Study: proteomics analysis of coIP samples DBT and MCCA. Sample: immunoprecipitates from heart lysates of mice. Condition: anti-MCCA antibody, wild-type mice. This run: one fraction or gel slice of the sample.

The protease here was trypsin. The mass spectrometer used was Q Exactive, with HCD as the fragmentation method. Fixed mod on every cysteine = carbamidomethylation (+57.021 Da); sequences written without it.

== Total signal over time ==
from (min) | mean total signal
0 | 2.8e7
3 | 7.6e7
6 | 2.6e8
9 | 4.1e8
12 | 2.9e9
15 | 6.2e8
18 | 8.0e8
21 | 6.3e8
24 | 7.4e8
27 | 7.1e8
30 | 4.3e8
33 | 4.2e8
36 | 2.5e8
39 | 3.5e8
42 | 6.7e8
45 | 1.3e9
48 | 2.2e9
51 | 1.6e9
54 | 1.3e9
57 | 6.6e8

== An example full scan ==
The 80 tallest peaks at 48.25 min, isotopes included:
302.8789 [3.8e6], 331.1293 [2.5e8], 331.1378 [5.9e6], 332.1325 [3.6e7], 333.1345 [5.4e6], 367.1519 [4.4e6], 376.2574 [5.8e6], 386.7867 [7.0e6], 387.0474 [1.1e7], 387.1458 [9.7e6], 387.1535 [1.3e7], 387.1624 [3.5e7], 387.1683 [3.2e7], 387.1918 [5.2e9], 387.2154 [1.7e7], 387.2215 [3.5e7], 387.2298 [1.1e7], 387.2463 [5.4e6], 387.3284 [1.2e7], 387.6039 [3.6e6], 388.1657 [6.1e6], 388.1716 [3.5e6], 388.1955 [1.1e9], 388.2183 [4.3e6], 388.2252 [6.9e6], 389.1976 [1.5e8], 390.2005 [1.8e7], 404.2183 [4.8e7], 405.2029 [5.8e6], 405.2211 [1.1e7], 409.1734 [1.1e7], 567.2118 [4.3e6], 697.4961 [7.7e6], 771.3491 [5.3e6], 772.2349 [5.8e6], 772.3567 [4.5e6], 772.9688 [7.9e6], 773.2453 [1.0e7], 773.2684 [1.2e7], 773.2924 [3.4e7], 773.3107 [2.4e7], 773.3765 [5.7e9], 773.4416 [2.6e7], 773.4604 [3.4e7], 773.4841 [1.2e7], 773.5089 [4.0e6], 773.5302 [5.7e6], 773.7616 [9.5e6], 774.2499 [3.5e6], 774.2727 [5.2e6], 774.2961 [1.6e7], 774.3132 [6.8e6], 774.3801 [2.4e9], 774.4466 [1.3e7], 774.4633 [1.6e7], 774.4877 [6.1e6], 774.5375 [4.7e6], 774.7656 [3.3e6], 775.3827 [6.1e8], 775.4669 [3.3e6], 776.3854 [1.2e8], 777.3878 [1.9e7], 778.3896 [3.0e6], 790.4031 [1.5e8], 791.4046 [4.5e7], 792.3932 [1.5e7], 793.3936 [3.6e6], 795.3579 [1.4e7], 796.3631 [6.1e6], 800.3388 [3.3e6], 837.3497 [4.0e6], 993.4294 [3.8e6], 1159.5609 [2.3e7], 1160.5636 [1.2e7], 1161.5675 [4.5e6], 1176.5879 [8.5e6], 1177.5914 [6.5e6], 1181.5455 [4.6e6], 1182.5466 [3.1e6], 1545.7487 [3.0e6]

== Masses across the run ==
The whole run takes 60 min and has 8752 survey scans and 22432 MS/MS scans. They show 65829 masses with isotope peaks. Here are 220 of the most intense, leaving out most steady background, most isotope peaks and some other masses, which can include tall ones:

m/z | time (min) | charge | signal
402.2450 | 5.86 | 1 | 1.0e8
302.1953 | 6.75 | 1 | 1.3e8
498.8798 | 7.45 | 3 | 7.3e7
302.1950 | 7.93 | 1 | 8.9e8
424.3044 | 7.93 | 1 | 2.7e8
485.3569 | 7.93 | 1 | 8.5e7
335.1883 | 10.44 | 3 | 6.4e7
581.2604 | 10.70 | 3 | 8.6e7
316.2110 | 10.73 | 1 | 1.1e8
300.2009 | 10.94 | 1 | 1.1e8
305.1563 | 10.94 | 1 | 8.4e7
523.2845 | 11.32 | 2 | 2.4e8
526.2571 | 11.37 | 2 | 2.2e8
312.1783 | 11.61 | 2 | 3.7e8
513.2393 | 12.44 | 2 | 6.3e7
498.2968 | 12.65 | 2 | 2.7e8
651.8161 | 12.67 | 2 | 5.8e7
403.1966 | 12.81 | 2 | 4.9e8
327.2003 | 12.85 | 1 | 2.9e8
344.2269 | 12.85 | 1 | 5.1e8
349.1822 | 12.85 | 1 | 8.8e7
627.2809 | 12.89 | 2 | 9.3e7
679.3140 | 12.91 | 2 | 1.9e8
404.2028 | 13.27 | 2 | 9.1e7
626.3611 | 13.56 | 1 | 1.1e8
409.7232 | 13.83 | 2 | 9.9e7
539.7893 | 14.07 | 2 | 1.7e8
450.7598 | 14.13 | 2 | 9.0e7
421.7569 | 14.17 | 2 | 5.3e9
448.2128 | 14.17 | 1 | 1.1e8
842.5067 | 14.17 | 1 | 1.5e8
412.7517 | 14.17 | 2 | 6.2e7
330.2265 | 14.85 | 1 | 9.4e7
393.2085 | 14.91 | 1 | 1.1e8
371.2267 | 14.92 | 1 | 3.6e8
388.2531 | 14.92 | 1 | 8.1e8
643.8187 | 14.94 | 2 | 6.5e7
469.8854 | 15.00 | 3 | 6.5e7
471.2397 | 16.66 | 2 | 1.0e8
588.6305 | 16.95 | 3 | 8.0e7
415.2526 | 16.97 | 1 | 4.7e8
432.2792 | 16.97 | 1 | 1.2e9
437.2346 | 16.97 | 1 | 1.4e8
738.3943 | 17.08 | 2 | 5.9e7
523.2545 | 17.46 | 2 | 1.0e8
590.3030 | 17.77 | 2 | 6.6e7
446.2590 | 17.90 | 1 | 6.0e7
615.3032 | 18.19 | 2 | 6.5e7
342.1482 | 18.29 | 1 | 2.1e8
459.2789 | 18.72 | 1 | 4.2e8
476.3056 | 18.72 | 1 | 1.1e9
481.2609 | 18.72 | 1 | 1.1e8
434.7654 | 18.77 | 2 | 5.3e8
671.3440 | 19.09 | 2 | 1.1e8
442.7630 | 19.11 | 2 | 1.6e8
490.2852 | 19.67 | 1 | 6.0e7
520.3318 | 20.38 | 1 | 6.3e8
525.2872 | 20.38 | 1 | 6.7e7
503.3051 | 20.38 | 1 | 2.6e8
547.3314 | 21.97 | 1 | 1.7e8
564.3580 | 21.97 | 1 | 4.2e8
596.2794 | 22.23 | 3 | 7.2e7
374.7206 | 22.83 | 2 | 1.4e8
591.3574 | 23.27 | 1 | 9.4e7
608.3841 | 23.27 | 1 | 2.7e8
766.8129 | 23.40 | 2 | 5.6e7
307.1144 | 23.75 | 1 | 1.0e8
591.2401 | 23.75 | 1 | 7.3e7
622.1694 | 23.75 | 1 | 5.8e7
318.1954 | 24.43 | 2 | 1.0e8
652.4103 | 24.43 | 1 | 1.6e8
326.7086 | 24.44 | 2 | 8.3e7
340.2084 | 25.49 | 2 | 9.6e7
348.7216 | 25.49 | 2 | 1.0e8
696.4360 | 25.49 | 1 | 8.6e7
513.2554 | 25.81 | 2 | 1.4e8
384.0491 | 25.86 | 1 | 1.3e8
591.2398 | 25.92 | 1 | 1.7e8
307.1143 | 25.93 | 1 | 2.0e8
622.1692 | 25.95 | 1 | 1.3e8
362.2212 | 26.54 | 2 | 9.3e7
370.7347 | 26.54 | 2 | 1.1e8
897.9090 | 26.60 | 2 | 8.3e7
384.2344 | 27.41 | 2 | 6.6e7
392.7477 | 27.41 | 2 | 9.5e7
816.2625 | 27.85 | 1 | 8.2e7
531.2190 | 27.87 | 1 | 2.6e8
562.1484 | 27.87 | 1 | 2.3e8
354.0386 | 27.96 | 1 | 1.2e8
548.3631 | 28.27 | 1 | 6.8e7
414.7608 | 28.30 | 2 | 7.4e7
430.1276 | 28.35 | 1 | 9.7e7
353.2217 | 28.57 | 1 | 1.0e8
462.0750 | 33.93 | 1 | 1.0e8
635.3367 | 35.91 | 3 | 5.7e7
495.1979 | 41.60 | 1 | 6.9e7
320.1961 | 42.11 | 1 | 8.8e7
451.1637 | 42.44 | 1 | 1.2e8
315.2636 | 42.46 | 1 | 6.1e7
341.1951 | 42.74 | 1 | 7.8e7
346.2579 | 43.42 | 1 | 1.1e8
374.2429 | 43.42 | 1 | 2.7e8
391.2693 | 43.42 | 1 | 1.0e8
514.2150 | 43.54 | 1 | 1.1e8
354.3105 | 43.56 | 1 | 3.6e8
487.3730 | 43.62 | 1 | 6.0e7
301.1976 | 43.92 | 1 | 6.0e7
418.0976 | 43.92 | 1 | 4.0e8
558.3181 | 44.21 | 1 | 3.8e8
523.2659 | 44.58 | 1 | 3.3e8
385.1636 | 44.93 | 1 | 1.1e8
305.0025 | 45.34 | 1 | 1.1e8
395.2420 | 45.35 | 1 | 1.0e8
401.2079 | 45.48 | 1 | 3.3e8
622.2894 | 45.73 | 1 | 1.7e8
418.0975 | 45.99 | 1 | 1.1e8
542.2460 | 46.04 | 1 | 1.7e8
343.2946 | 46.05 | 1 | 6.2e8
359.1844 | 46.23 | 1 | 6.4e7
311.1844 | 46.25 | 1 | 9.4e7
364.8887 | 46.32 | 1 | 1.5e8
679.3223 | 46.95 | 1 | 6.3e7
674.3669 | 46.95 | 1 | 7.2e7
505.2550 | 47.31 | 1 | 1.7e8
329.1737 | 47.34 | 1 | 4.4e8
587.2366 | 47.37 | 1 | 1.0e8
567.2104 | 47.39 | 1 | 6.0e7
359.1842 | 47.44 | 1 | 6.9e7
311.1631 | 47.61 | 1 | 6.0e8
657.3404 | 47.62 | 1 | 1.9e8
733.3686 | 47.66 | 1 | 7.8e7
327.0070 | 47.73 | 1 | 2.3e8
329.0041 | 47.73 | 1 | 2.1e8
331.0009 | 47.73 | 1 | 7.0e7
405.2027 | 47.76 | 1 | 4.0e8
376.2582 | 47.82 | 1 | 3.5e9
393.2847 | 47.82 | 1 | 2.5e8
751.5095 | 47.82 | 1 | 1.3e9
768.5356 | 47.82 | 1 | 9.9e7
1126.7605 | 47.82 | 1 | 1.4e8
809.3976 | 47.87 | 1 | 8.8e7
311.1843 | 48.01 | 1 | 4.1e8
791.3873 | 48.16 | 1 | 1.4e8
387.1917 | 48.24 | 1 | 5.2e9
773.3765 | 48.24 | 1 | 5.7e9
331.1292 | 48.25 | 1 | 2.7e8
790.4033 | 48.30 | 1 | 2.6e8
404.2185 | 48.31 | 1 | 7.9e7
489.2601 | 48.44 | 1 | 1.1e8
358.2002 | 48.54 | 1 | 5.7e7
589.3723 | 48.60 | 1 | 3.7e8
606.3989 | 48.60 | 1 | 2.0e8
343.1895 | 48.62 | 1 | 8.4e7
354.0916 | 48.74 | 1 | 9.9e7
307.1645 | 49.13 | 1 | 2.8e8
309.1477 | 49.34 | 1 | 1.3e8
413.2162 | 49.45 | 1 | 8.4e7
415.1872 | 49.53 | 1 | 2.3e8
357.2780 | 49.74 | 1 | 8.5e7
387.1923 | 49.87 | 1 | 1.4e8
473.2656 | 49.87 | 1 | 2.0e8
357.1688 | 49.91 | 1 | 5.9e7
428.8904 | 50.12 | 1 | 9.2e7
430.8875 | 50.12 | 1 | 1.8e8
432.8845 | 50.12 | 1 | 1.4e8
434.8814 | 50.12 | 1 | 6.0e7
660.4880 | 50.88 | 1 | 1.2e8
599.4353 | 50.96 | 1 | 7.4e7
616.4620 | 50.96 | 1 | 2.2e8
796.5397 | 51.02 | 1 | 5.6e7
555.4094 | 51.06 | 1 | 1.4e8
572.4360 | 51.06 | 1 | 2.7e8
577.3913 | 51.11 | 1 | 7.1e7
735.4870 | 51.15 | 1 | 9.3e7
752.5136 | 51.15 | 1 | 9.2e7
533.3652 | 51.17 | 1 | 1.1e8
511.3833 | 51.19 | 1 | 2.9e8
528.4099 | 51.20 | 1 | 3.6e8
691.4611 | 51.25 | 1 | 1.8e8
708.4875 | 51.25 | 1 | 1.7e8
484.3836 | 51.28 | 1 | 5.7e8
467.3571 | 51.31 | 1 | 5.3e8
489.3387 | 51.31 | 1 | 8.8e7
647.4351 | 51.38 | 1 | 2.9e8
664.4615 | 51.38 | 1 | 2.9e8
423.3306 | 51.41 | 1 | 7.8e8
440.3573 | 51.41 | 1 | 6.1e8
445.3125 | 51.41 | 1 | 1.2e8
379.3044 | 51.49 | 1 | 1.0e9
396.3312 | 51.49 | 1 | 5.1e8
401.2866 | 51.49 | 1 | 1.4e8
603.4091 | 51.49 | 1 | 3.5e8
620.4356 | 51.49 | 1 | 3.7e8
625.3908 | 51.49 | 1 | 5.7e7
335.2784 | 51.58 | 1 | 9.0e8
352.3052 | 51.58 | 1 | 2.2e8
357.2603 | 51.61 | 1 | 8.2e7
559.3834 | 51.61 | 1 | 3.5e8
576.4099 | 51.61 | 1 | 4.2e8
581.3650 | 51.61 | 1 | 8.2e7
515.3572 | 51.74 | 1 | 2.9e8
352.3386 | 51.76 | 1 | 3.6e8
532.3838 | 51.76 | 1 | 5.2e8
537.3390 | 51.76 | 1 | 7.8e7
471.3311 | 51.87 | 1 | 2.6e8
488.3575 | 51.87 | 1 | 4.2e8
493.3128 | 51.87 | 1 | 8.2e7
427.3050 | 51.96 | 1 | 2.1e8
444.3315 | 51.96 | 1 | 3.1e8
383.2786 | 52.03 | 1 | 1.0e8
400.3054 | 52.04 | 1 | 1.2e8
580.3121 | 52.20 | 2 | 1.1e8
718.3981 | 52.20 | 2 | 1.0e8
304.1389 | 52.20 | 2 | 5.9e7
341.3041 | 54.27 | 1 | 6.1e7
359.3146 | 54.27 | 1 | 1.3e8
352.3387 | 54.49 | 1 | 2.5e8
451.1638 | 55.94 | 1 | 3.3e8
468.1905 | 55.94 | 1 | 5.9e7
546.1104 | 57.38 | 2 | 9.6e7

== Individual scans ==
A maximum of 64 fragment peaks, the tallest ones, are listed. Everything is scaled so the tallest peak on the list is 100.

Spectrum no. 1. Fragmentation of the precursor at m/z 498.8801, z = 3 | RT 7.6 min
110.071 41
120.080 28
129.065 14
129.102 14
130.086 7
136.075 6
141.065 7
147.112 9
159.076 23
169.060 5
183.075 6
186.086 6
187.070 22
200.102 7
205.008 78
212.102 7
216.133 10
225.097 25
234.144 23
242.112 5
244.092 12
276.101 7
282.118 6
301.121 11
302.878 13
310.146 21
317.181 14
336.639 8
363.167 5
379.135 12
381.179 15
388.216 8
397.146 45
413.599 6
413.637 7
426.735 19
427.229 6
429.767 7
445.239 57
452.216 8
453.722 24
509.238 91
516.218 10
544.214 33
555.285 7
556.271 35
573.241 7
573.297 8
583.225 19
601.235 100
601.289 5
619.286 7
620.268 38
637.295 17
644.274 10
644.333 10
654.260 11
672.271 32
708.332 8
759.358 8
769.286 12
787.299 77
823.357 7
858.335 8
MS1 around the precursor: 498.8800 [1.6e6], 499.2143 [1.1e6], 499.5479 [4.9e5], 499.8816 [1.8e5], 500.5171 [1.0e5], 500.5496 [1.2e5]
Assignments: 147.112 (y1), 234.144 (y2), 381.179 (y3), 452.216 (y4), 509.238 (y5), 637.295 (y6), 708.332 (y7), 823.357 (y8), 225.097 (b2), 282.118 (b3), 397.146 (b4), 544.214 (b5), 601.235 (b6), 301.121 (b6^2+), 672.271 (b7), 336.639 (b7^2+), 787.299 (b8), 858.335 (b9), 129.102 (y1-H2O), 130.086 (y1-NH3), 216.133 (y2-H2O), 317.181 (y3-CH4SO), 363.167 (y3-H2O), 388.216 (y4-CH4SO), 445.239 (y5-CH4SO), 573.297 (y6-CH4SO), 619.286 (y6-H2O), 620.268 (y6-NH3), 310.146 (y6-H2O^2+), 644.333 (y7-CH4SO), 759.358 (y8-CH4SO), 379.135 (b4-H2O), 583.225 (b6-H2O), 654.260 (b7-H2O), 769.286 (b8-H2O), 516.218 (a5), 573.241 (a6), 644.274 (a7), 129.065 (internal-GA), 159.076 (internal-AD-CO), 186.086 (internal-QG), 187.070 (internal-AD), 200.102 (internal-AQ), 244.092 (internal-GAD), 276.101 (internal-GAM(ox)), 110.071 (imm. H), 120.080 (imm. F)
Match: HSGDFGADAQGAM(ox)SK (prob. 0.99)
Source protein: Myoglobin (Mb, P04247)

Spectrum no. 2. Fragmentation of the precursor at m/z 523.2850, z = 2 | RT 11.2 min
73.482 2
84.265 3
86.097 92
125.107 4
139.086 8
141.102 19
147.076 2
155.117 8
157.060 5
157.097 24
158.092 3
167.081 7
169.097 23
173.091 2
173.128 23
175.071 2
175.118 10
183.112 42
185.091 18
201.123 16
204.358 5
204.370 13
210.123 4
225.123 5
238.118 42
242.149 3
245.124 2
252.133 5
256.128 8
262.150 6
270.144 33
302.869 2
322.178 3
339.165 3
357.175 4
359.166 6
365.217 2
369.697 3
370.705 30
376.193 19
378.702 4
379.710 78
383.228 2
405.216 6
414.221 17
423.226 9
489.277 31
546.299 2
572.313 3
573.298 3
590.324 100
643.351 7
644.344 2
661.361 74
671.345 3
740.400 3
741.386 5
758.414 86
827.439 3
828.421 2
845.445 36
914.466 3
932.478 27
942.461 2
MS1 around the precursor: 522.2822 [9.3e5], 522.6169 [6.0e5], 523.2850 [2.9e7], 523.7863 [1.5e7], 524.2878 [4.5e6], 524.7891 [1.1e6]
Assignments: 175.118 (y1), 262.150 (y2), 376.193 (y3), 489.277 (y4), 590.324 (y5), 661.361 (y6), 758.414 (y7), 379.710 (y7^2+), 845.445 (y8), 423.226 (y8^2+), 932.478 (y9), 201.123 (b2), 158.092 (y1-NH3), 245.124 (y2-NH3), 359.166 (y3-NH3), 572.313 (y5-H2O), 573.298 (y5-NH3), 643.351 (y6-H2O), 322.178 (y6-H2O^2+), 740.400 (y7-H2O), 741.386 (y7-NH3), 370.705 (y7-H2O^2+), 827.439 (y8-H2O), 828.421 (y8-NH3), 414.221 (y8-H2O^2+), 914.466 (y9-H2O), 183.112 (b2-H2O), 270.144 (b3-H2O), 173.128 (a2), 141.102 (internal-PA-CO), 147.076 (internal-SS-CO), 157.060 (internal-SS-H2O), 157.097 (internal-SP-CO), 167.081 (internal-SP-H2O), 169.097 (internal-PA), 173.091 (internal-AT), 175.071 (internal-SS), 185.091 (internal-SP), 238.118 (internal-SPA-H2O), 256.128 (internal-SPA), 357.175 (internal-SPAT), 383.228 (internal-PATL), 86.097 (imm. L/I)
Match: LSSPATLNSR (prob. 0.99)
Source protein: Trypsin (P00761, Sus scrofa), a common contaminant

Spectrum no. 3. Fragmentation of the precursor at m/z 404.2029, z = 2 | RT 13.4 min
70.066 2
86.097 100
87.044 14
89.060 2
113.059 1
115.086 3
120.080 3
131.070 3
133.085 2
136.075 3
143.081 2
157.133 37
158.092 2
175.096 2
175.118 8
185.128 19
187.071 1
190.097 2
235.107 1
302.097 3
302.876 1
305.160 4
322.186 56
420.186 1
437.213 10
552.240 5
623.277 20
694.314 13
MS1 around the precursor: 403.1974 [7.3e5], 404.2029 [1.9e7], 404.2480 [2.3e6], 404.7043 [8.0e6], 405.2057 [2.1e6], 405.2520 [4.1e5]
Assignments: 175.118 (y1), 322.186 (y2), 437.213 (y3), 552.240 (y4), 623.277 (y5), 694.314 (y6), 185.128 (b2), 158.092 (y1-NH3), 305.160 (y2-NH3), 420.186 (y3-NH3), 157.133 (a2), 115.086 (internal-AA-CO), 143.081 (internal-AA), 187.071 (internal-AD), 302.097 (internal-ADD), 86.097 (imm. L/I), 120.080 (imm. F)
Match: LAADDFR (prob. 0.99)
Source protein: Keratin, type I cytoskeletal 10 (KRT10, P13645, Homo sapiens) (or a close relative), a common contaminant

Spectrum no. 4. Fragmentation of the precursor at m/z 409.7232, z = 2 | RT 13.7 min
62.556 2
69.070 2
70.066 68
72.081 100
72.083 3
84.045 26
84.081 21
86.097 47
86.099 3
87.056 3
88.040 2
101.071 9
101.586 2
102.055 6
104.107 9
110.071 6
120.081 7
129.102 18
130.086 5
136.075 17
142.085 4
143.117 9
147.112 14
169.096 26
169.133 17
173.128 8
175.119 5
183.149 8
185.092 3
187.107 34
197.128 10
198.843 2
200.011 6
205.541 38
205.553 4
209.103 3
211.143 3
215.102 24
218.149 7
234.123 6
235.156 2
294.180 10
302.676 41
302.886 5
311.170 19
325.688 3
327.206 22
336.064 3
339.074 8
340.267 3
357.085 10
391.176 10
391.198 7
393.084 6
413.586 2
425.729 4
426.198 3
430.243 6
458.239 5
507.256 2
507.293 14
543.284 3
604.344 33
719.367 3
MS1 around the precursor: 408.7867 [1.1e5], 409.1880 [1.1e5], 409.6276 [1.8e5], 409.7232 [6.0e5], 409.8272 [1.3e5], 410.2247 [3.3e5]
Assignments: 147.112 (y1), 294.180 (y2), 507.293 (y4), 604.344 (y5), 302.676 (y5^2+), 719.367 (y6), 215.102 (b2), 129.102 (y1-H2O), 130.086 (y1-NH3), 391.198 (y3-NH3), 507.256 (b5-H2O), 187.107 (a2), 169.133 (internal-PV-CO), 197.128 (internal-PV), 311.170 (internal-PVN), 426.198 (internal-DPVN), 458.239 (internal-PVNF), 70.066 (imm. P), 72.081 (imm. V), 84.081 (imm. K-NH3), 87.056 (imm. N), 88.040 (imm. D), 120.081 (imm. F)
Match: VDPVNFK (prob. 0.95)
Source protein: Hemoglobin subunit alpha (Hba, P01942) (or a close relative)

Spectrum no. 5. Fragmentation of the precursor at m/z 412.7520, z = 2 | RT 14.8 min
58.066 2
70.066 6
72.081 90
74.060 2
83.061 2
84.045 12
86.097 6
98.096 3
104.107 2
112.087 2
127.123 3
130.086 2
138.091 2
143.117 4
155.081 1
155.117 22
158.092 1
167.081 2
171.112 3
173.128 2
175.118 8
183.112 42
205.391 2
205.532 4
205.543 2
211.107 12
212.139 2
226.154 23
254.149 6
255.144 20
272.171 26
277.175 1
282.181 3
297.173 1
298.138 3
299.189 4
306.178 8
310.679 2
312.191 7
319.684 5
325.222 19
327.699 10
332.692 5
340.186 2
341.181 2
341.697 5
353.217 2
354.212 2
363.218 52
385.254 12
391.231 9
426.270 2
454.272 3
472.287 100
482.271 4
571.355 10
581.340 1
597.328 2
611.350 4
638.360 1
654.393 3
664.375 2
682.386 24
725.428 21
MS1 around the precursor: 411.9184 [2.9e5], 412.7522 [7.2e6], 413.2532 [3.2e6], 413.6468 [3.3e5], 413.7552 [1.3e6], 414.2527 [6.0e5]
Assignments: 175.118 (y1), 272.171 (y2), 385.254 (y3), 277.175 (y5^2+), 158.092 (y1-NH3), 255.144 (y2-NH3), 183.112 (b2-H2O), 254.149 (b3-H2O), 74.060 (a1), 173.128 (a2), 282.181 (internal-PAL), 353.217 (internal-APAL), 70.066 (imm. P), 72.081 (imm. V), 86.097 (imm. L/I), 112.087 (imm. R-NH3)
Match: TVAPALPR (prob. 0.90)
Source protein: Endoplasmic reticulum junction formation protein lunapark (Lnpk, Q7TQ95)

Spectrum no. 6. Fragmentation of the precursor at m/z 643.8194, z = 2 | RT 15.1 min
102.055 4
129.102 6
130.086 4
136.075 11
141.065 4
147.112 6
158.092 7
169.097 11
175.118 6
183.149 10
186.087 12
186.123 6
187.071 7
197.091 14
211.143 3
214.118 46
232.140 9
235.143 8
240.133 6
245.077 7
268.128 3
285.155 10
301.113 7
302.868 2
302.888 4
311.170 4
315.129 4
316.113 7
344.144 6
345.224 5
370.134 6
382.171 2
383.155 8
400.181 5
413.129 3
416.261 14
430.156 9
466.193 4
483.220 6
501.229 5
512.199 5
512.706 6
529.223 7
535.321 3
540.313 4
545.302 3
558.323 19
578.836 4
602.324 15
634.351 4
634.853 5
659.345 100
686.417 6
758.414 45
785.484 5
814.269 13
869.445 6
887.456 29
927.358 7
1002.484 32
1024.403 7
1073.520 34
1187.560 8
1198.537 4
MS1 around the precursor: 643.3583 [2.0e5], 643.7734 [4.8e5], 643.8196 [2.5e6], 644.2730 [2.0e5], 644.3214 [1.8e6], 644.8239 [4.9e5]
Assignments: 175.118 (y1), 232.140 (y2), 345.224 (y3), 416.261 (y4), 545.302 (y5), 602.324 (y6), 659.345 (y7), 758.414 (y8), 887.456 (y9), 1002.484 (y10), 1073.520 (y11), 1187.560 (y12), 214.118 (b2), 285.155 (b3), 400.181 (b4), 529.223 (b5), 158.092 (y1-NH3), 869.445 (y9-H2O), 197.091 (b2-NH3), 268.128 (b3-NH3), 382.171 (b4-H2O), 383.155 (b4-NH3), 512.199 (b5-NH3), 186.123 (a2), 501.229 (a5), 186.087 (internal-NA), 187.071 (internal-AD), 245.077 (internal-DE), 301.113 (internal-NAD), 315.129 (internal-GGEA), 316.113 (internal-ADE), 344.144 (internal-DEV), 430.156 (internal-NADE), 102.055 (imm. E)
Match: VNADEVGGEALGR (prob. 0.99)
Source protein: a variant or close relative of Hemoglobin subunit beta-1 (Hbb-b1, P02088)

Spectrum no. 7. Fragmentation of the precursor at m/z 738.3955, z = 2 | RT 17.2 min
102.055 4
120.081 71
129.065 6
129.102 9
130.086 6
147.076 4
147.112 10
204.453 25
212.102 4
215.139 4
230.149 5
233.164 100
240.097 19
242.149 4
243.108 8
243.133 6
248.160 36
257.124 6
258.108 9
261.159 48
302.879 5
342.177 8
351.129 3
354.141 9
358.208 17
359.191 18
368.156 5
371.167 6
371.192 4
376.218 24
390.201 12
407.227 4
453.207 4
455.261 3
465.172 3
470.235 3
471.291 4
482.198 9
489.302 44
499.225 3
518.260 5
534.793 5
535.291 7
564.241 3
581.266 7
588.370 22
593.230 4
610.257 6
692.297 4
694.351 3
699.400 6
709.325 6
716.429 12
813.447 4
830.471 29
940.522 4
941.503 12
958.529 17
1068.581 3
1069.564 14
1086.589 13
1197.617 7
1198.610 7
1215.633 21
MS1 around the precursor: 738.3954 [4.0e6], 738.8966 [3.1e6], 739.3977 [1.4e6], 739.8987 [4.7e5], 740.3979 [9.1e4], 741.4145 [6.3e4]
Assignments: 147.112 (y1), 248.160 (y2), 376.218 (y3), 489.302 (y4), 588.370 (y5), 716.429 (y6), 830.471 (y7), 958.529 (y8), 1086.589 (y9), 1215.633 (y10), 261.159 (b2), 390.201 (b3), 518.260 (b4), 129.102 (y1-H2O), 130.086 (y1-NH3), 230.149 (y2-H2O), 358.208 (y3-H2O), 359.191 (y3-NH3), 471.291 (y4-H2O), 699.400 (y6-NH3), 813.447 (y7-NH3), 407.227 (y7-NH3^2+), 940.522 (y8-H2O), 941.503 (y8-NH3), 1068.581 (y9-H2O), 1069.564 (y9-NH3), 534.793 (y9-H2O^2+), 1197.617 (y10-H2O), 1198.610 (y10-NH3), 233.164 (a2), 215.139 (internal-LE-CO), 240.097 (internal-EQ-H2O), 242.149 (internal-LQ), 243.108 (internal-QN), 243.133 (internal-LE), 257.124 (internal-QQ), 258.108 (internal-EQ), 342.177 (internal-NQV), 371.167 (internal-QQN), 371.192 (internal-LEQ), 455.261 (internal-NQVL), 470.235 (internal-QNQV), 499.225 (internal-QQNQ), 102.055 (imm. E), 120.081 (imm. F)
Match: FLEQQNQVLQTK (prob. 0.99)
Source protein: Keratin, type II cytoskeletal 1 (KRT1, P04264, Homo sapiens) (or a close relative), a common contaminant

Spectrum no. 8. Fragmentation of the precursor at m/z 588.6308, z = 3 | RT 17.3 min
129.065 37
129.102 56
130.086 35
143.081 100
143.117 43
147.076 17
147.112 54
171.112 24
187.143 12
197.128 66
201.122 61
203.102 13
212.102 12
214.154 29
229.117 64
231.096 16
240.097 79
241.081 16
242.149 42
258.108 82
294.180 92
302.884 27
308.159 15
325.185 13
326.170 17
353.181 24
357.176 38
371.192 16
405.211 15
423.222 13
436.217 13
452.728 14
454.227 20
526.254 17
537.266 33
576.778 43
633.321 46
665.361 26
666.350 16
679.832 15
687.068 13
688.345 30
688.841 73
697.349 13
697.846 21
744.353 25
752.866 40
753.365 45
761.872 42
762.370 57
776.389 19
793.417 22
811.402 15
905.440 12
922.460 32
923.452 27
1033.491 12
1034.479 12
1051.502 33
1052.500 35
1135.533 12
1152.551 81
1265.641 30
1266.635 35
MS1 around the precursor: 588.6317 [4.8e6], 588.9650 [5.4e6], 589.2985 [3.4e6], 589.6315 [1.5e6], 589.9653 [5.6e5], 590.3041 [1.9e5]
Assignments: 147.112 (y1), 294.180 (y2), 423.222 (y3), 537.266 (y4), 665.361 (y5), 793.417 (y6), 922.460 (y7), 1051.502 (y8), 526.254 (y8^2+), 1152.551 (y9), 576.778 (y9^2+), 1265.641 (y10), 633.321 (y10^2+), 697.349 (y11^2+), 761.872 (y12^2+), 811.402 (y13^2+), 143.081 (b2), 242.149 (b3), 371.192 (b4), 129.102 (y1-H2O), 130.086 (y1-NH3), 405.211 (y3-H2O), 776.389 (y6-NH3), 905.440 (y7-NH3), 452.728 (y7-H2O^2+), 1033.491 (y8-H2O), 1034.479 (y8-NH3), 1135.533 (y9-NH3), 688.345 (y11-H2O^2+), 688.841 (y11-NH3^2+), 752.866 (y12-H2O^2+), 753.365 (y12-NH3^2+), 353.181 (b4-H2O), 214.154 (a3), 143.117 (internal-AV-CO), 171.112 (internal-AV), 201.122 (internal-VE-CO), 203.102 (internal-TE-CO), 229.117 (internal-VE), 231.096 (internal-TE), 240.097 (internal-EQ-H2O), 258.108 (internal-EQ), 357.176 (internal-VEQ), 697.846 (y11^2+ isotope), 762.370 (y12^2+ isotope), 1052.500 (y8 isotope), 1266.635 (y10 isotope)
Match: AAVEQLTEEQKNEFK (prob. 0.99)
Source protein: Troponin C, slow skeletal and cardiac muscles (Tnnc1, P19123)

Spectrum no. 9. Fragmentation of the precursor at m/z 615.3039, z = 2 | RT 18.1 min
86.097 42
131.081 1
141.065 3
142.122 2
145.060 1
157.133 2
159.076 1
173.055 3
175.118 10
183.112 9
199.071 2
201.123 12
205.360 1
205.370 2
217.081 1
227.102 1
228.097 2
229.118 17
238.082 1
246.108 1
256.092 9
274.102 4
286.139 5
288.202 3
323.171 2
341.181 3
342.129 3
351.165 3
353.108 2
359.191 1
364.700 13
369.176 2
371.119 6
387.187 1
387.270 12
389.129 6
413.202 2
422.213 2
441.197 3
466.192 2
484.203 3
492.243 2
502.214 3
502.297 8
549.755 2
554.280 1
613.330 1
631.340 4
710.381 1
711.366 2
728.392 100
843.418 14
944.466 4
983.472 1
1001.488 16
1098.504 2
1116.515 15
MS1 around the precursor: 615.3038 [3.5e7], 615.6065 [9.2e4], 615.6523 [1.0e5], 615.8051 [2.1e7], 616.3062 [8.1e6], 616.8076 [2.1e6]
Assignments: 175.118 (y1), 288.202 (y2), 387.270 (y3), 502.297 (y4), 631.340 (y5), 728.392 (y6), 364.700 (y6^2+), 843.418 (y7), 422.213 (y7^2+), 944.466 (y8), 1001.488 (y9), 1116.515 (y10), 229.118 (b2), 286.139 (b3), 387.187 (b4), 502.214 (b5), 613.330 (y5-H2O), 710.381 (y6-H2O), 711.366 (y6-NH3), 983.472 (y9-H2O), 492.243 (y9-H2O^2+), 1098.504 (y10-H2O), 549.755 (y10-H2O^2+), 369.176 (b4-H2O), 484.203 (b5-H2O), 201.123 (a2), 359.191 (a4), 131.081 (internal-GT-CO), 141.065 (internal-GT-H2O), 145.060 (internal-N(deam)G-CO), 159.076 (internal-GT), 173.055 (internal-N(deam)G), 199.071 (internal-TD-H2O), 217.081 (internal-TD), 227.102 (internal-PE), 256.092 (internal-N(deam)GT-H2O), 274.102 (internal-N(deam)GT), 342.129 (internal-DPE), 389.129 (internal-N(deam)GTD), 441.197 (internal-PEDV), 554.280 (internal-PEDVI), 86.097 (imm. L/I)
Match: LN(deam)GTDPEDVIR (prob. 0.99)
Source protein: Myosin regulatory light chain 12B (Myl12b, Q3THE2) (or a close relative)

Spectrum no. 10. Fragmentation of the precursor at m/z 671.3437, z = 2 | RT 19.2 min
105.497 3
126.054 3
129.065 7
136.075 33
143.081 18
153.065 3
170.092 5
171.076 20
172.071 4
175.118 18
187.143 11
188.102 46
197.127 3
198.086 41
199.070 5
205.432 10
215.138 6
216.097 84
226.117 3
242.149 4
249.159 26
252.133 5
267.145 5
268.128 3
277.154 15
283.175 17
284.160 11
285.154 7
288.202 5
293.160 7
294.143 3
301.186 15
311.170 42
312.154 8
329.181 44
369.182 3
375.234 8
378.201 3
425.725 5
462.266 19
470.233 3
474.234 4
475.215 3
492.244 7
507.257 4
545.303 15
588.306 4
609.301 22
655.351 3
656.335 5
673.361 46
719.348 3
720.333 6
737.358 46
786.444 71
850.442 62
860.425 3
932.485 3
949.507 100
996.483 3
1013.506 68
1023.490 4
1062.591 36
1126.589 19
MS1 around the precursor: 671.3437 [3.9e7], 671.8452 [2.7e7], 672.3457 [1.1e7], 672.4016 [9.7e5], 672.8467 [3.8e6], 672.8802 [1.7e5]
Assignments: 175.118 (y1), 288.202 (y2), 375.234 (y3), 462.266 (y4), 609.301 (y5), 737.358 (y6), 369.182 (y6^2+), 850.442 (y7), 425.725 (y7^2+), 1013.506 (y8), 507.257 (y8^2+), 1126.589 (y9), 216.097 (b2), 329.181 (b3), 492.244 (b4), 545.303 (y5-CH4SO), 673.361 (y6-CH4SO), 719.348 (y6-H2O), 720.333 (y6-NH3), 786.444 (y7-CH4SO), 949.507 (y8-CH4SO), 996.483 (y8-NH3), 1062.591 (y9-CH4SO), 198.086 (b2-H2O), 199.070 (b2-NH3), 311.170 (b3-H2O), 312.154 (b3-NH3), 474.234 (b4-H2O), 475.215 (b4-NH3), 588.306 (b5-NH3), 188.102 (a2), 301.186 (a3), 187.143 (internal-TL-CO), 197.127 (internal-TL-H2O), 215.138 (internal-TL), 242.149 (internal-LQ), 249.159 (internal-LY-CO), 277.154 (internal-LY), 378.201 (internal-TLY), 136.075 (imm. Y)
Match: NTLYLQM(ox)SSLR (prob. 0.99)
Source protein: Ig heavy chain V region 5-76 (P18529)

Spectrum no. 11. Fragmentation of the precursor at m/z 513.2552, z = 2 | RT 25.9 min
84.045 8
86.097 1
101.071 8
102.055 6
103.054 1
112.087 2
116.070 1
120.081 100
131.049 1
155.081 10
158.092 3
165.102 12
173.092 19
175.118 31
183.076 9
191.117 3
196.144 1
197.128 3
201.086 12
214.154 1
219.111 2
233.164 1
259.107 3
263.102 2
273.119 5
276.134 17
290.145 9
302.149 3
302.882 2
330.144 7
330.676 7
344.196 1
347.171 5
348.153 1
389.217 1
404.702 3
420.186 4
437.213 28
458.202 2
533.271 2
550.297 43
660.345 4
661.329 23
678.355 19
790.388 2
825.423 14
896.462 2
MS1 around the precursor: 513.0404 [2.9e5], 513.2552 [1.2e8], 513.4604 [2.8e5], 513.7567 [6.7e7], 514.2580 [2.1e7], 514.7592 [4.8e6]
Assignments: 175.118 (y1), 290.145 (y2), 437.213 (y3), 550.297 (y4), 678.355 (y5), 825.423 (y6), 896.462 (y7), 201.086 (b2), 348.153 (b3), 158.092 (y1-NH3), 273.119 (y2-NH3), 420.186 (y3-NH3), 533.271 (y4-NH3), 660.345 (y5-H2O), 661.329 (y5-NH3), 330.676 (y5-H2O^2+), 404.702 (y6-NH3^2+), 183.076 (b2-H2O), 330.144 (b3-H2O), 458.202 (b4-H2O), 102.055 (a1), 173.092 (a2), 191.117 (internal-AF-CO), 219.111 (internal-AF), 263.102 (internal-FD), 276.134 (internal-FQ), 347.171 (internal-AFQ), 389.217 (internal-FQL), 84.045 (imm. E-H2O), 86.097 (imm. L/I), 101.071 (imm. Q), 112.087 (imm. R-NH3), 120.081 (imm. F)
Match: EAFQLFDR (prob. 0.99)
Source protein: Myosin light polypeptide 6 (Myl6, Q60605)

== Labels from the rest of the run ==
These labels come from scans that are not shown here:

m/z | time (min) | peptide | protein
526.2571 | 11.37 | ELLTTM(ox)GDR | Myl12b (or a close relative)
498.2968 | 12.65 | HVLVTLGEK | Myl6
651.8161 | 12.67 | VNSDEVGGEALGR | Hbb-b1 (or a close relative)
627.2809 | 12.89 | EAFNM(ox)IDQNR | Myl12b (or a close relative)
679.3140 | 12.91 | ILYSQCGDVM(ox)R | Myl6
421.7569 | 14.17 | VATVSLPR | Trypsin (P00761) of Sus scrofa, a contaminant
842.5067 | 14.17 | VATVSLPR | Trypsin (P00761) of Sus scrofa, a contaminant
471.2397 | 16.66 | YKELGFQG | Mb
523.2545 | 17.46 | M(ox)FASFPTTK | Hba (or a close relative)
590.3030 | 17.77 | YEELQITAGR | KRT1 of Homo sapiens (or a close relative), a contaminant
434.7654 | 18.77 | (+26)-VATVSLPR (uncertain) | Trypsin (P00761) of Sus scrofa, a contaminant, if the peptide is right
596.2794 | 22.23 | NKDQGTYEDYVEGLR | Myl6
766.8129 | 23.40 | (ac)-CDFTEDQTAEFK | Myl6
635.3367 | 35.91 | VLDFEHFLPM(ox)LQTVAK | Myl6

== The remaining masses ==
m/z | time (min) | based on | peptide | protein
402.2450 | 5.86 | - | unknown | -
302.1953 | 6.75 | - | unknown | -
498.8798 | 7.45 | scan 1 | HSGDFGADAQGAM(ox)SK | Mb
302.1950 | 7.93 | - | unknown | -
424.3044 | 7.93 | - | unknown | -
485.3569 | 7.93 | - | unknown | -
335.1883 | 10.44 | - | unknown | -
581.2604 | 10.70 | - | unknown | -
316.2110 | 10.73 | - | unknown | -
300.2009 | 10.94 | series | probably a PEG-type polymer or detergent, in a series with steps of C2H4O | -
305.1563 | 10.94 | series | probably a PEG-type polymer or detergent, in a series with steps of C2H4O | -
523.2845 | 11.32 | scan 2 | LSSPATLNSR | Trypsin (P00761) of Sus scrofa, a contaminant
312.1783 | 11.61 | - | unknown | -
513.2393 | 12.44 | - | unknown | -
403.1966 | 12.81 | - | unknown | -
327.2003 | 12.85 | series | probably a PEG-type polymer or detergent, in a series with steps of C2H4O | -
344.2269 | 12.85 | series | probably a PEG-type polymer or detergent, in a series with steps of C2H4O | -
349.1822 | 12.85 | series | probably a PEG-type polymer or detergent, in a series with steps of C2H4O | -
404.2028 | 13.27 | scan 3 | LAADDFR | KRT10 of Homo sapiens (or a close relative), a contaminant
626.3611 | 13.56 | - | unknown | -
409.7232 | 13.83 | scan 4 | VDPVNFK | Hba (or a close relative)
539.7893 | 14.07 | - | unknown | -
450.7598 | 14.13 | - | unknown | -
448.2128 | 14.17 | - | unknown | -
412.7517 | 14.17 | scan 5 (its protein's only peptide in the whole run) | TVAPALPR | Lnpk (rests on one peptide)
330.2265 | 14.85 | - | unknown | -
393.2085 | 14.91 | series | probably a PEG-type polymer or detergent, in a series with steps of C2H4O | -
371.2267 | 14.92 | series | probably a PEG-type polymer or detergent, in a series with steps of C2H4O | -
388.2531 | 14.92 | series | probably a PEG-type polymer or detergent, in a series with steps of C2H4O | -
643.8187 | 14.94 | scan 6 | VNADEVGGEALGR | a variant or close relative of Hbb-b1
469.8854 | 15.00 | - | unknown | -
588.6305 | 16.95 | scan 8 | AAVEQLTEEQKNEFK | Tnnc1
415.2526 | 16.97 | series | probably a PEG-type polymer or detergent, in a series with steps of C2H4O | -
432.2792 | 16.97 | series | probably a PEG-type polymer or detergent, in a series with steps of C2H4O | -
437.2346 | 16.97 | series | probably a PEG-type polymer or detergent, in a series with steps of C2H4O | -
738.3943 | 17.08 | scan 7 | FLEQQNQVLQTK | KRT1 of Homo sapiens (or a close relative), a contaminant
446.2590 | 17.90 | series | probably a PEG-type polymer or detergent, in a series with steps of C2H4O | -
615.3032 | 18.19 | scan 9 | LN(deam)GTDPEDVIR | Myl12b (or a close relative)
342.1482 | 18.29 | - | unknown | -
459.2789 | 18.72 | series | probably a PEG-type polymer or detergent, in a series with steps of C2H4O | -
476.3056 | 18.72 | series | probably a PEG-type polymer or detergent, in a series with steps of C2H4O | -
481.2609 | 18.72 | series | probably a PEG-type polymer or detergent, in a series with steps of C2H4O | -
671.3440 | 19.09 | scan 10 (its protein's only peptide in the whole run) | NTLYLQM(ox)SSLR | Ig heavy chain V region 5-76 (P18529) (rests on one peptide)
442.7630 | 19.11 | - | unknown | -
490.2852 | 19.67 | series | probably a PEG-type polymer or detergent, in a series with steps of C2H4O | -
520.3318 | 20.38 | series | probably a PEG-type polymer or detergent, in a series with steps of C2H4O | -
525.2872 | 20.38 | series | probably a PEG-type polymer or detergent, in a series with steps of C2H4O | -
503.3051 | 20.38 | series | probably a PEG-type polymer or detergent, in a series with steps of C2H4O | -
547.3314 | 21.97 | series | probably a PEG-type polymer or detergent, in a series with steps of C2H4O | -
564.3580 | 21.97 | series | probably a PEG-type polymer or detergent, in a series with steps of C2H4O | -
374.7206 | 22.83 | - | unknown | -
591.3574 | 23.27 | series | probably a PEG-type polymer or detergent, in a series with steps of C2H4O | -
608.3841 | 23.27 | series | probably a PEG-type polymer or detergent, in a series with steps of C2H4O | -
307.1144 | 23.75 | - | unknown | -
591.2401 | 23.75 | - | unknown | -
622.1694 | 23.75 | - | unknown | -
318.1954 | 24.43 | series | probably a PEG-type polymer or detergent, in a series with steps of C2H4O | -
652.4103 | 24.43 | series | probably a PEG-type polymer or detergent, in a series with steps of C2H4O | -
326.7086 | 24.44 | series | probably a PEG-type polymer or detergent, in a series with steps of C2H4O | -
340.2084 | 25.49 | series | probably a PEG-type polymer or detergent, in a series with steps of C2H4O | -
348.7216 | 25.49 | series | probably a PEG-type polymer or detergent, in a series with steps of C2H4O | -
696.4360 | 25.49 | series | probably a PEG-type polymer or detergent, in a series with steps of C2H4O | -
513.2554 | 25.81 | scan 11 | EAFQLFDR | Myl6
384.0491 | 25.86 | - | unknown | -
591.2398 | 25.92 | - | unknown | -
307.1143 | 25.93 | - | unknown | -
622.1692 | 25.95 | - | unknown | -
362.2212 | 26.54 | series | probably a PEG-type polymer or detergent, in a series with steps of C2H4O | -
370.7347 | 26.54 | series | probably a PEG-type polymer or detergent, in a series with steps of C2H4O | -
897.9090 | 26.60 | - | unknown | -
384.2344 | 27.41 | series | probably a PEG-type polymer or detergent, in a series with steps of C2H4O | -
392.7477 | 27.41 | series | probably a PEG-type polymer or detergent, in a series with steps of C2H4O | -
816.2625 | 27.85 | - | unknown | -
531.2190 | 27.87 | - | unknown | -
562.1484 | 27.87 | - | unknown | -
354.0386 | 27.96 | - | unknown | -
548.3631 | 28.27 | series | probably a PEG-type polymer or detergent, in a series with steps of C2H4O | -
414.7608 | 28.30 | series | probably a PEG-type polymer or detergent, in a series with steps of C2H4O | -
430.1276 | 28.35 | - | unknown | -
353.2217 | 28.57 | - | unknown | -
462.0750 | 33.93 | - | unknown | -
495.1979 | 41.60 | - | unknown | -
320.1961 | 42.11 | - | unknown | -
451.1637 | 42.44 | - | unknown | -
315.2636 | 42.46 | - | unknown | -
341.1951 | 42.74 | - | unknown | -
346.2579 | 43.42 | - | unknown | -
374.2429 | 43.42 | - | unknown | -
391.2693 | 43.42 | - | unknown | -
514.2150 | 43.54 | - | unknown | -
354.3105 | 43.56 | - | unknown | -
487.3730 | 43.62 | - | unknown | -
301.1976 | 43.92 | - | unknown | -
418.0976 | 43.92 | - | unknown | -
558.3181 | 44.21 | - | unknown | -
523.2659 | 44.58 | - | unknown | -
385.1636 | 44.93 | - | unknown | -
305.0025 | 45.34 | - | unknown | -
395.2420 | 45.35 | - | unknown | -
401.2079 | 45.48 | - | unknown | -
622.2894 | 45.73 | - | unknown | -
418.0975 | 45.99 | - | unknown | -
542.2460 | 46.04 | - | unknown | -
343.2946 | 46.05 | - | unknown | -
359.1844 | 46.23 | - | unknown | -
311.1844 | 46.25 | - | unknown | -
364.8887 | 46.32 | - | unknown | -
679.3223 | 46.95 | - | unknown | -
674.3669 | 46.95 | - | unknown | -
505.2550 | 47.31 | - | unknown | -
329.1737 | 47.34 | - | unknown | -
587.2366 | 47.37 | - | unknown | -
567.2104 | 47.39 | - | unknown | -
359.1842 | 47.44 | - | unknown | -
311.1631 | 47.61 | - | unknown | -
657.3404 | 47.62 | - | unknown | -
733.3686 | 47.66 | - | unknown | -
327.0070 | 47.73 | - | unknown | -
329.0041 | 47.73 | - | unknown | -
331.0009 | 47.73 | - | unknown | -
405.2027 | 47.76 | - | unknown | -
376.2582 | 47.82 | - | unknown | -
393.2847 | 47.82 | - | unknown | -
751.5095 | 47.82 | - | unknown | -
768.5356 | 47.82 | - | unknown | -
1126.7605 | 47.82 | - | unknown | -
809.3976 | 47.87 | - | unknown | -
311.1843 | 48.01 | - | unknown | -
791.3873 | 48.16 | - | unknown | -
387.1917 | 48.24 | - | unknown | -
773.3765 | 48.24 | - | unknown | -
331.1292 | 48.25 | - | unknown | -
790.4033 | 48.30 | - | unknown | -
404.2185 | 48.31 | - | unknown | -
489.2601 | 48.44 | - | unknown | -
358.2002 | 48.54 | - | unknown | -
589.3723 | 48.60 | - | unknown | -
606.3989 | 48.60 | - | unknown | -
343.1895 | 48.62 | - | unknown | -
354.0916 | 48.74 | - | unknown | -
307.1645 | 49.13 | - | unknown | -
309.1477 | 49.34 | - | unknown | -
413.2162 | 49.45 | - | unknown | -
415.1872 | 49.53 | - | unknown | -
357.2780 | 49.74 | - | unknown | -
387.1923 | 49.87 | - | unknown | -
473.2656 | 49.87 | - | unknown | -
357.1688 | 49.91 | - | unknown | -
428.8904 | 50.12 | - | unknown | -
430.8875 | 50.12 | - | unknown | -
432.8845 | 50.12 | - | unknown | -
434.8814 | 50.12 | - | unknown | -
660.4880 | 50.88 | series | probably a PEG-type polymer or detergent, in a series with steps of C2H4O | -
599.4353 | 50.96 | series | probably a PEG-type polymer or detergent, in a series with steps of C2H4O | -
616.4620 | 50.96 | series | probably a PEG-type polymer or detergent, in a series with steps of C2H4O | -
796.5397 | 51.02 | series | probably a PEG-type polymer or detergent, in a series with steps of C2H4O | -
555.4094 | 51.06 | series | probably a PEG-type polymer or detergent, in a series with steps of C2H4O | -
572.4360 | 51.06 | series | probably a PEG-type polymer or detergent, in a series with steps of C2H4O | -
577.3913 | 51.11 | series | probably a PEG-type polymer or detergent, in a series with steps of C2H4O | -
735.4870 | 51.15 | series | probably a PEG-type polymer or detergent, in a series with steps of C2H4O | -
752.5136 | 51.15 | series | probably a PEG-type polymer or detergent, in a series with steps of C2H4O | -
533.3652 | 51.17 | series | probably a PEG-type polymer or detergent, in a series with steps of C2H4O | -
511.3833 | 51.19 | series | probably a PEG-type polymer or detergent, in a series with steps of C2H4O | -
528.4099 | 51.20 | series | probably a PEG-type polymer or detergent, in a series with steps of C2H4O | -
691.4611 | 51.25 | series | probably a PEG-type polymer or detergent, in a series with steps of C2H4O | -
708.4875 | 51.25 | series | probably a PEG-type polymer or detergent, in a series with steps of C2H4O | -
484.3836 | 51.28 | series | probably a PEG-type polymer or detergent, in a series with steps of C2H4O | -
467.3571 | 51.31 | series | probably a PEG-type polymer or detergent, in a series with steps of C2H4O | -
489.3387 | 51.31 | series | probably a PEG-type polymer or detergent, in a series with steps of C2H4O | -
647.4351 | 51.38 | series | probably a PEG-type polymer or detergent, in a series with steps of C2H4O | -
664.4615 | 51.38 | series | probably a PEG-type polymer or detergent, in a series with steps of C2H4O | -
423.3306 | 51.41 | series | probably a PEG-type polymer or detergent, in a series with steps of C2H4O | -
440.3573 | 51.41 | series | probably a PEG-type polymer or detergent, in a series with steps of C2H4O | -
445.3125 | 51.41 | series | probably a PEG-type polymer or detergent, in a series with steps of C2H4O | -
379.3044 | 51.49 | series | probably a PEG-type polymer or detergent, in a series with steps of C2H4O | -
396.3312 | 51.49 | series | probably a PEG-type polymer or detergent, in a series with steps of C2H4O | -
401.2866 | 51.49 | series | probably a PEG-type polymer or detergent, in a series with steps of C2H4O | -
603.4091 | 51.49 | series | probably a PEG-type polymer or detergent, in a series with steps of C2H4O | -
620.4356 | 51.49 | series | probably a PEG-type polymer or detergent, in a series with steps of C2H4O | -
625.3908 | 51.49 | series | probably a PEG-type polymer or detergent, in a series with steps of C2H4O | -
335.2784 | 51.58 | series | probably a PEG-type polymer or detergent, in a series with steps of C2H4O | -
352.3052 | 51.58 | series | probably a PEG-type polymer or detergent, in a series with steps of C2H4O | -
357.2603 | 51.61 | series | probably a PEG-type polymer or detergent, in a series with steps of C2H4O | -
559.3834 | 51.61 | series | probably a PEG-type polymer or detergent, in a series with steps of C2H4O | -
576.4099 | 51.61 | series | probably a PEG-type polymer or detergent, in a series with steps of C2H4O | -
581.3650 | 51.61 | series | probably a PEG-type polymer or detergent, in a series with steps of C2H4O | -
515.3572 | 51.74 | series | probably a PEG-type polymer or detergent, in a series with steps of C2H4O | -
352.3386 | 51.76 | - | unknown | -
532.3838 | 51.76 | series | probably a PEG-type polymer or detergent, in a series with steps of C2H4O | -
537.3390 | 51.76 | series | probably a PEG-type polymer or detergent, in a series with steps of C2H4O | -
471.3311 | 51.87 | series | probably a PEG-type polymer or detergent, in a series with steps of C2H4O | -
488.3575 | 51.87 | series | probably a PEG-type polymer or detergent, in a series with steps of C2H4O | -
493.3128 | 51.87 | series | probably a PEG-type polymer or detergent, in a series with steps of C2H4O | -
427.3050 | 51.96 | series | probably a PEG-type polymer or detergent, in a series with steps of C2H4O | -
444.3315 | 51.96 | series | probably a PEG-type polymer or detergent, in a series with steps of C2H4O | -
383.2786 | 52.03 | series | probably a PEG-type polymer or detergent, in a series with steps of C2H4O | -
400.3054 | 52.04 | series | probably a PEG-type polymer or detergent, in a series with steps of C2H4O | -
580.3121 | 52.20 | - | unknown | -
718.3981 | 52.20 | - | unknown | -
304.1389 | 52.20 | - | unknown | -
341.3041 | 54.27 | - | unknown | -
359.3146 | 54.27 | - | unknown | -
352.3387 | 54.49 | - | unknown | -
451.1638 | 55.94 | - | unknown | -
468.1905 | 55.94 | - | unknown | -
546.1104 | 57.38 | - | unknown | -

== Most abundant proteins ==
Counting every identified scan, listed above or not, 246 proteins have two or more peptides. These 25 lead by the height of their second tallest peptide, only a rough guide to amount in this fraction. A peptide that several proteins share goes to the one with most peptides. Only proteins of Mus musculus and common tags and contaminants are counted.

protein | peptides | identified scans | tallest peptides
Myosin light polypeptide 6 (Myl6, Q60605) | 17 | 82 | 4.4e8 2.7e8 1.9e8
Trypsin (P00761, Sus scrofa), a common contaminant | 10 | 95 | 5.3e9 2.4e8 5.2e7
Hemoglobin subunit alpha (Hba, P01942) | 11 | 37 | 1.0e8 9.9e7 2.5e7
Myosin regulatory light chain 12B (Myl12b, Q3THE2) | 14 | 51 | 2.2e8 9.3e7 6.5e7
Keratin, type I cytoskeletal 10 (KRT10, P13645, Homo sapiens), a common contaminant | 36 | 90 | 1.4e8 9.1e7 5.2e7
Myoglobin (Mb, P04247) | 22 | 70 | 1.0e8 7.3e7 4.3e7
Keratin, type II cytoskeletal 1 (KRT1, P04264, Homo sapiens), a common contaminant | 48 | 113 | 1.1e8 6.6e7 6.5e7
Hemoglobin subunit beta-1 (Hbb-b1, P02088) | 19 | 99 | 6.5e7 5.8e7 4.5e7
Troponin C, slow skeletal and cardiac muscles (Tnnc1, P19123) | 10 | 53 | 8.0e7 4.1e7 3.6e7
Keratin, type II cytoskeletal 2 epidermal (KRT2, P35908, Homo sapiens), a common contaminant | 31 | 52 | 4.3e7 4.1e7 3.6e7
Keratin, type I cytoskeletal 9 (KRT9, P35527, Homo sapiens), a common contaminant | 32 | 61 | 3.6e7 3.6e7 1.6e7
Myosin regulatory light chain 2, ventricular/cardiac muscle isoform (Myl2, P51667) | 12 | 33 | 3.8e7 2.9e7 1.6e7
ATP synthase F(1) complex subunit delta, mitochondrial (Atp5f1d, Q9D3D9) | 3 | 5 | 3.6e7 2.3e7 6.5e5
Mitochondrial pyruvate carrier 2 (Mpc2, Q9D023) | 10 | 38 | 2.7e7 2.1e7 1.5e7
ADP/ATP translocase 1 (Slc25a4, P48962) | 23 | 45 | 2.6e7 1.9e7 1.8e7
Ighg protein (Ighg, Q91Z05) | 3 | 7 | 2.6e7 1.8e7 5.3e6
Myosin regulatory light polypeptide 9 (Myl9, Q9CQ19) | 4 | 20 | 3.6e7 1.5e7 1.1e7
Small ribosomal subunit protein uS15 (Rps13, P62301) | 8 | 18 | 3.0e7 1.5e7 1.1e7
CDGSH iron-sulfur domain-containing protein 3, mitochondrial (Cisd3, B1AR13) | 6 | 6 | 1.8e7 1.5e7 6.9e6
Heat shock protein beta-6 (Hspb6, Q5EBG6) | 9 | 23 | 2.3e7 1.4e7 3.4e6
Small ribosomal subunit protein uS17 (Rps11, P62281) | 9 | 10 | 2.6e7 1.4e7 5.0e6
Fatty acid-binding protein, heart (Fabp3, P11404) | 6 | 10 | 5.0e7 1.4e7 1.3e7
ADP-ribosylation factor 1 (Arf1, P84078) (or a close relative) | 9 | 15 | 2.2e7 1.3e7 4.8e6
Small ribosomal subunit protein uS13 (Rps18, P62270) | 13 | 17 | 1.5e7 1.2e7 5.9e6
Large ribosomal subunit protein uL14 (Rpl23, P62830) | 7 | 11 | 1.3e7 1.2e7 1.1e7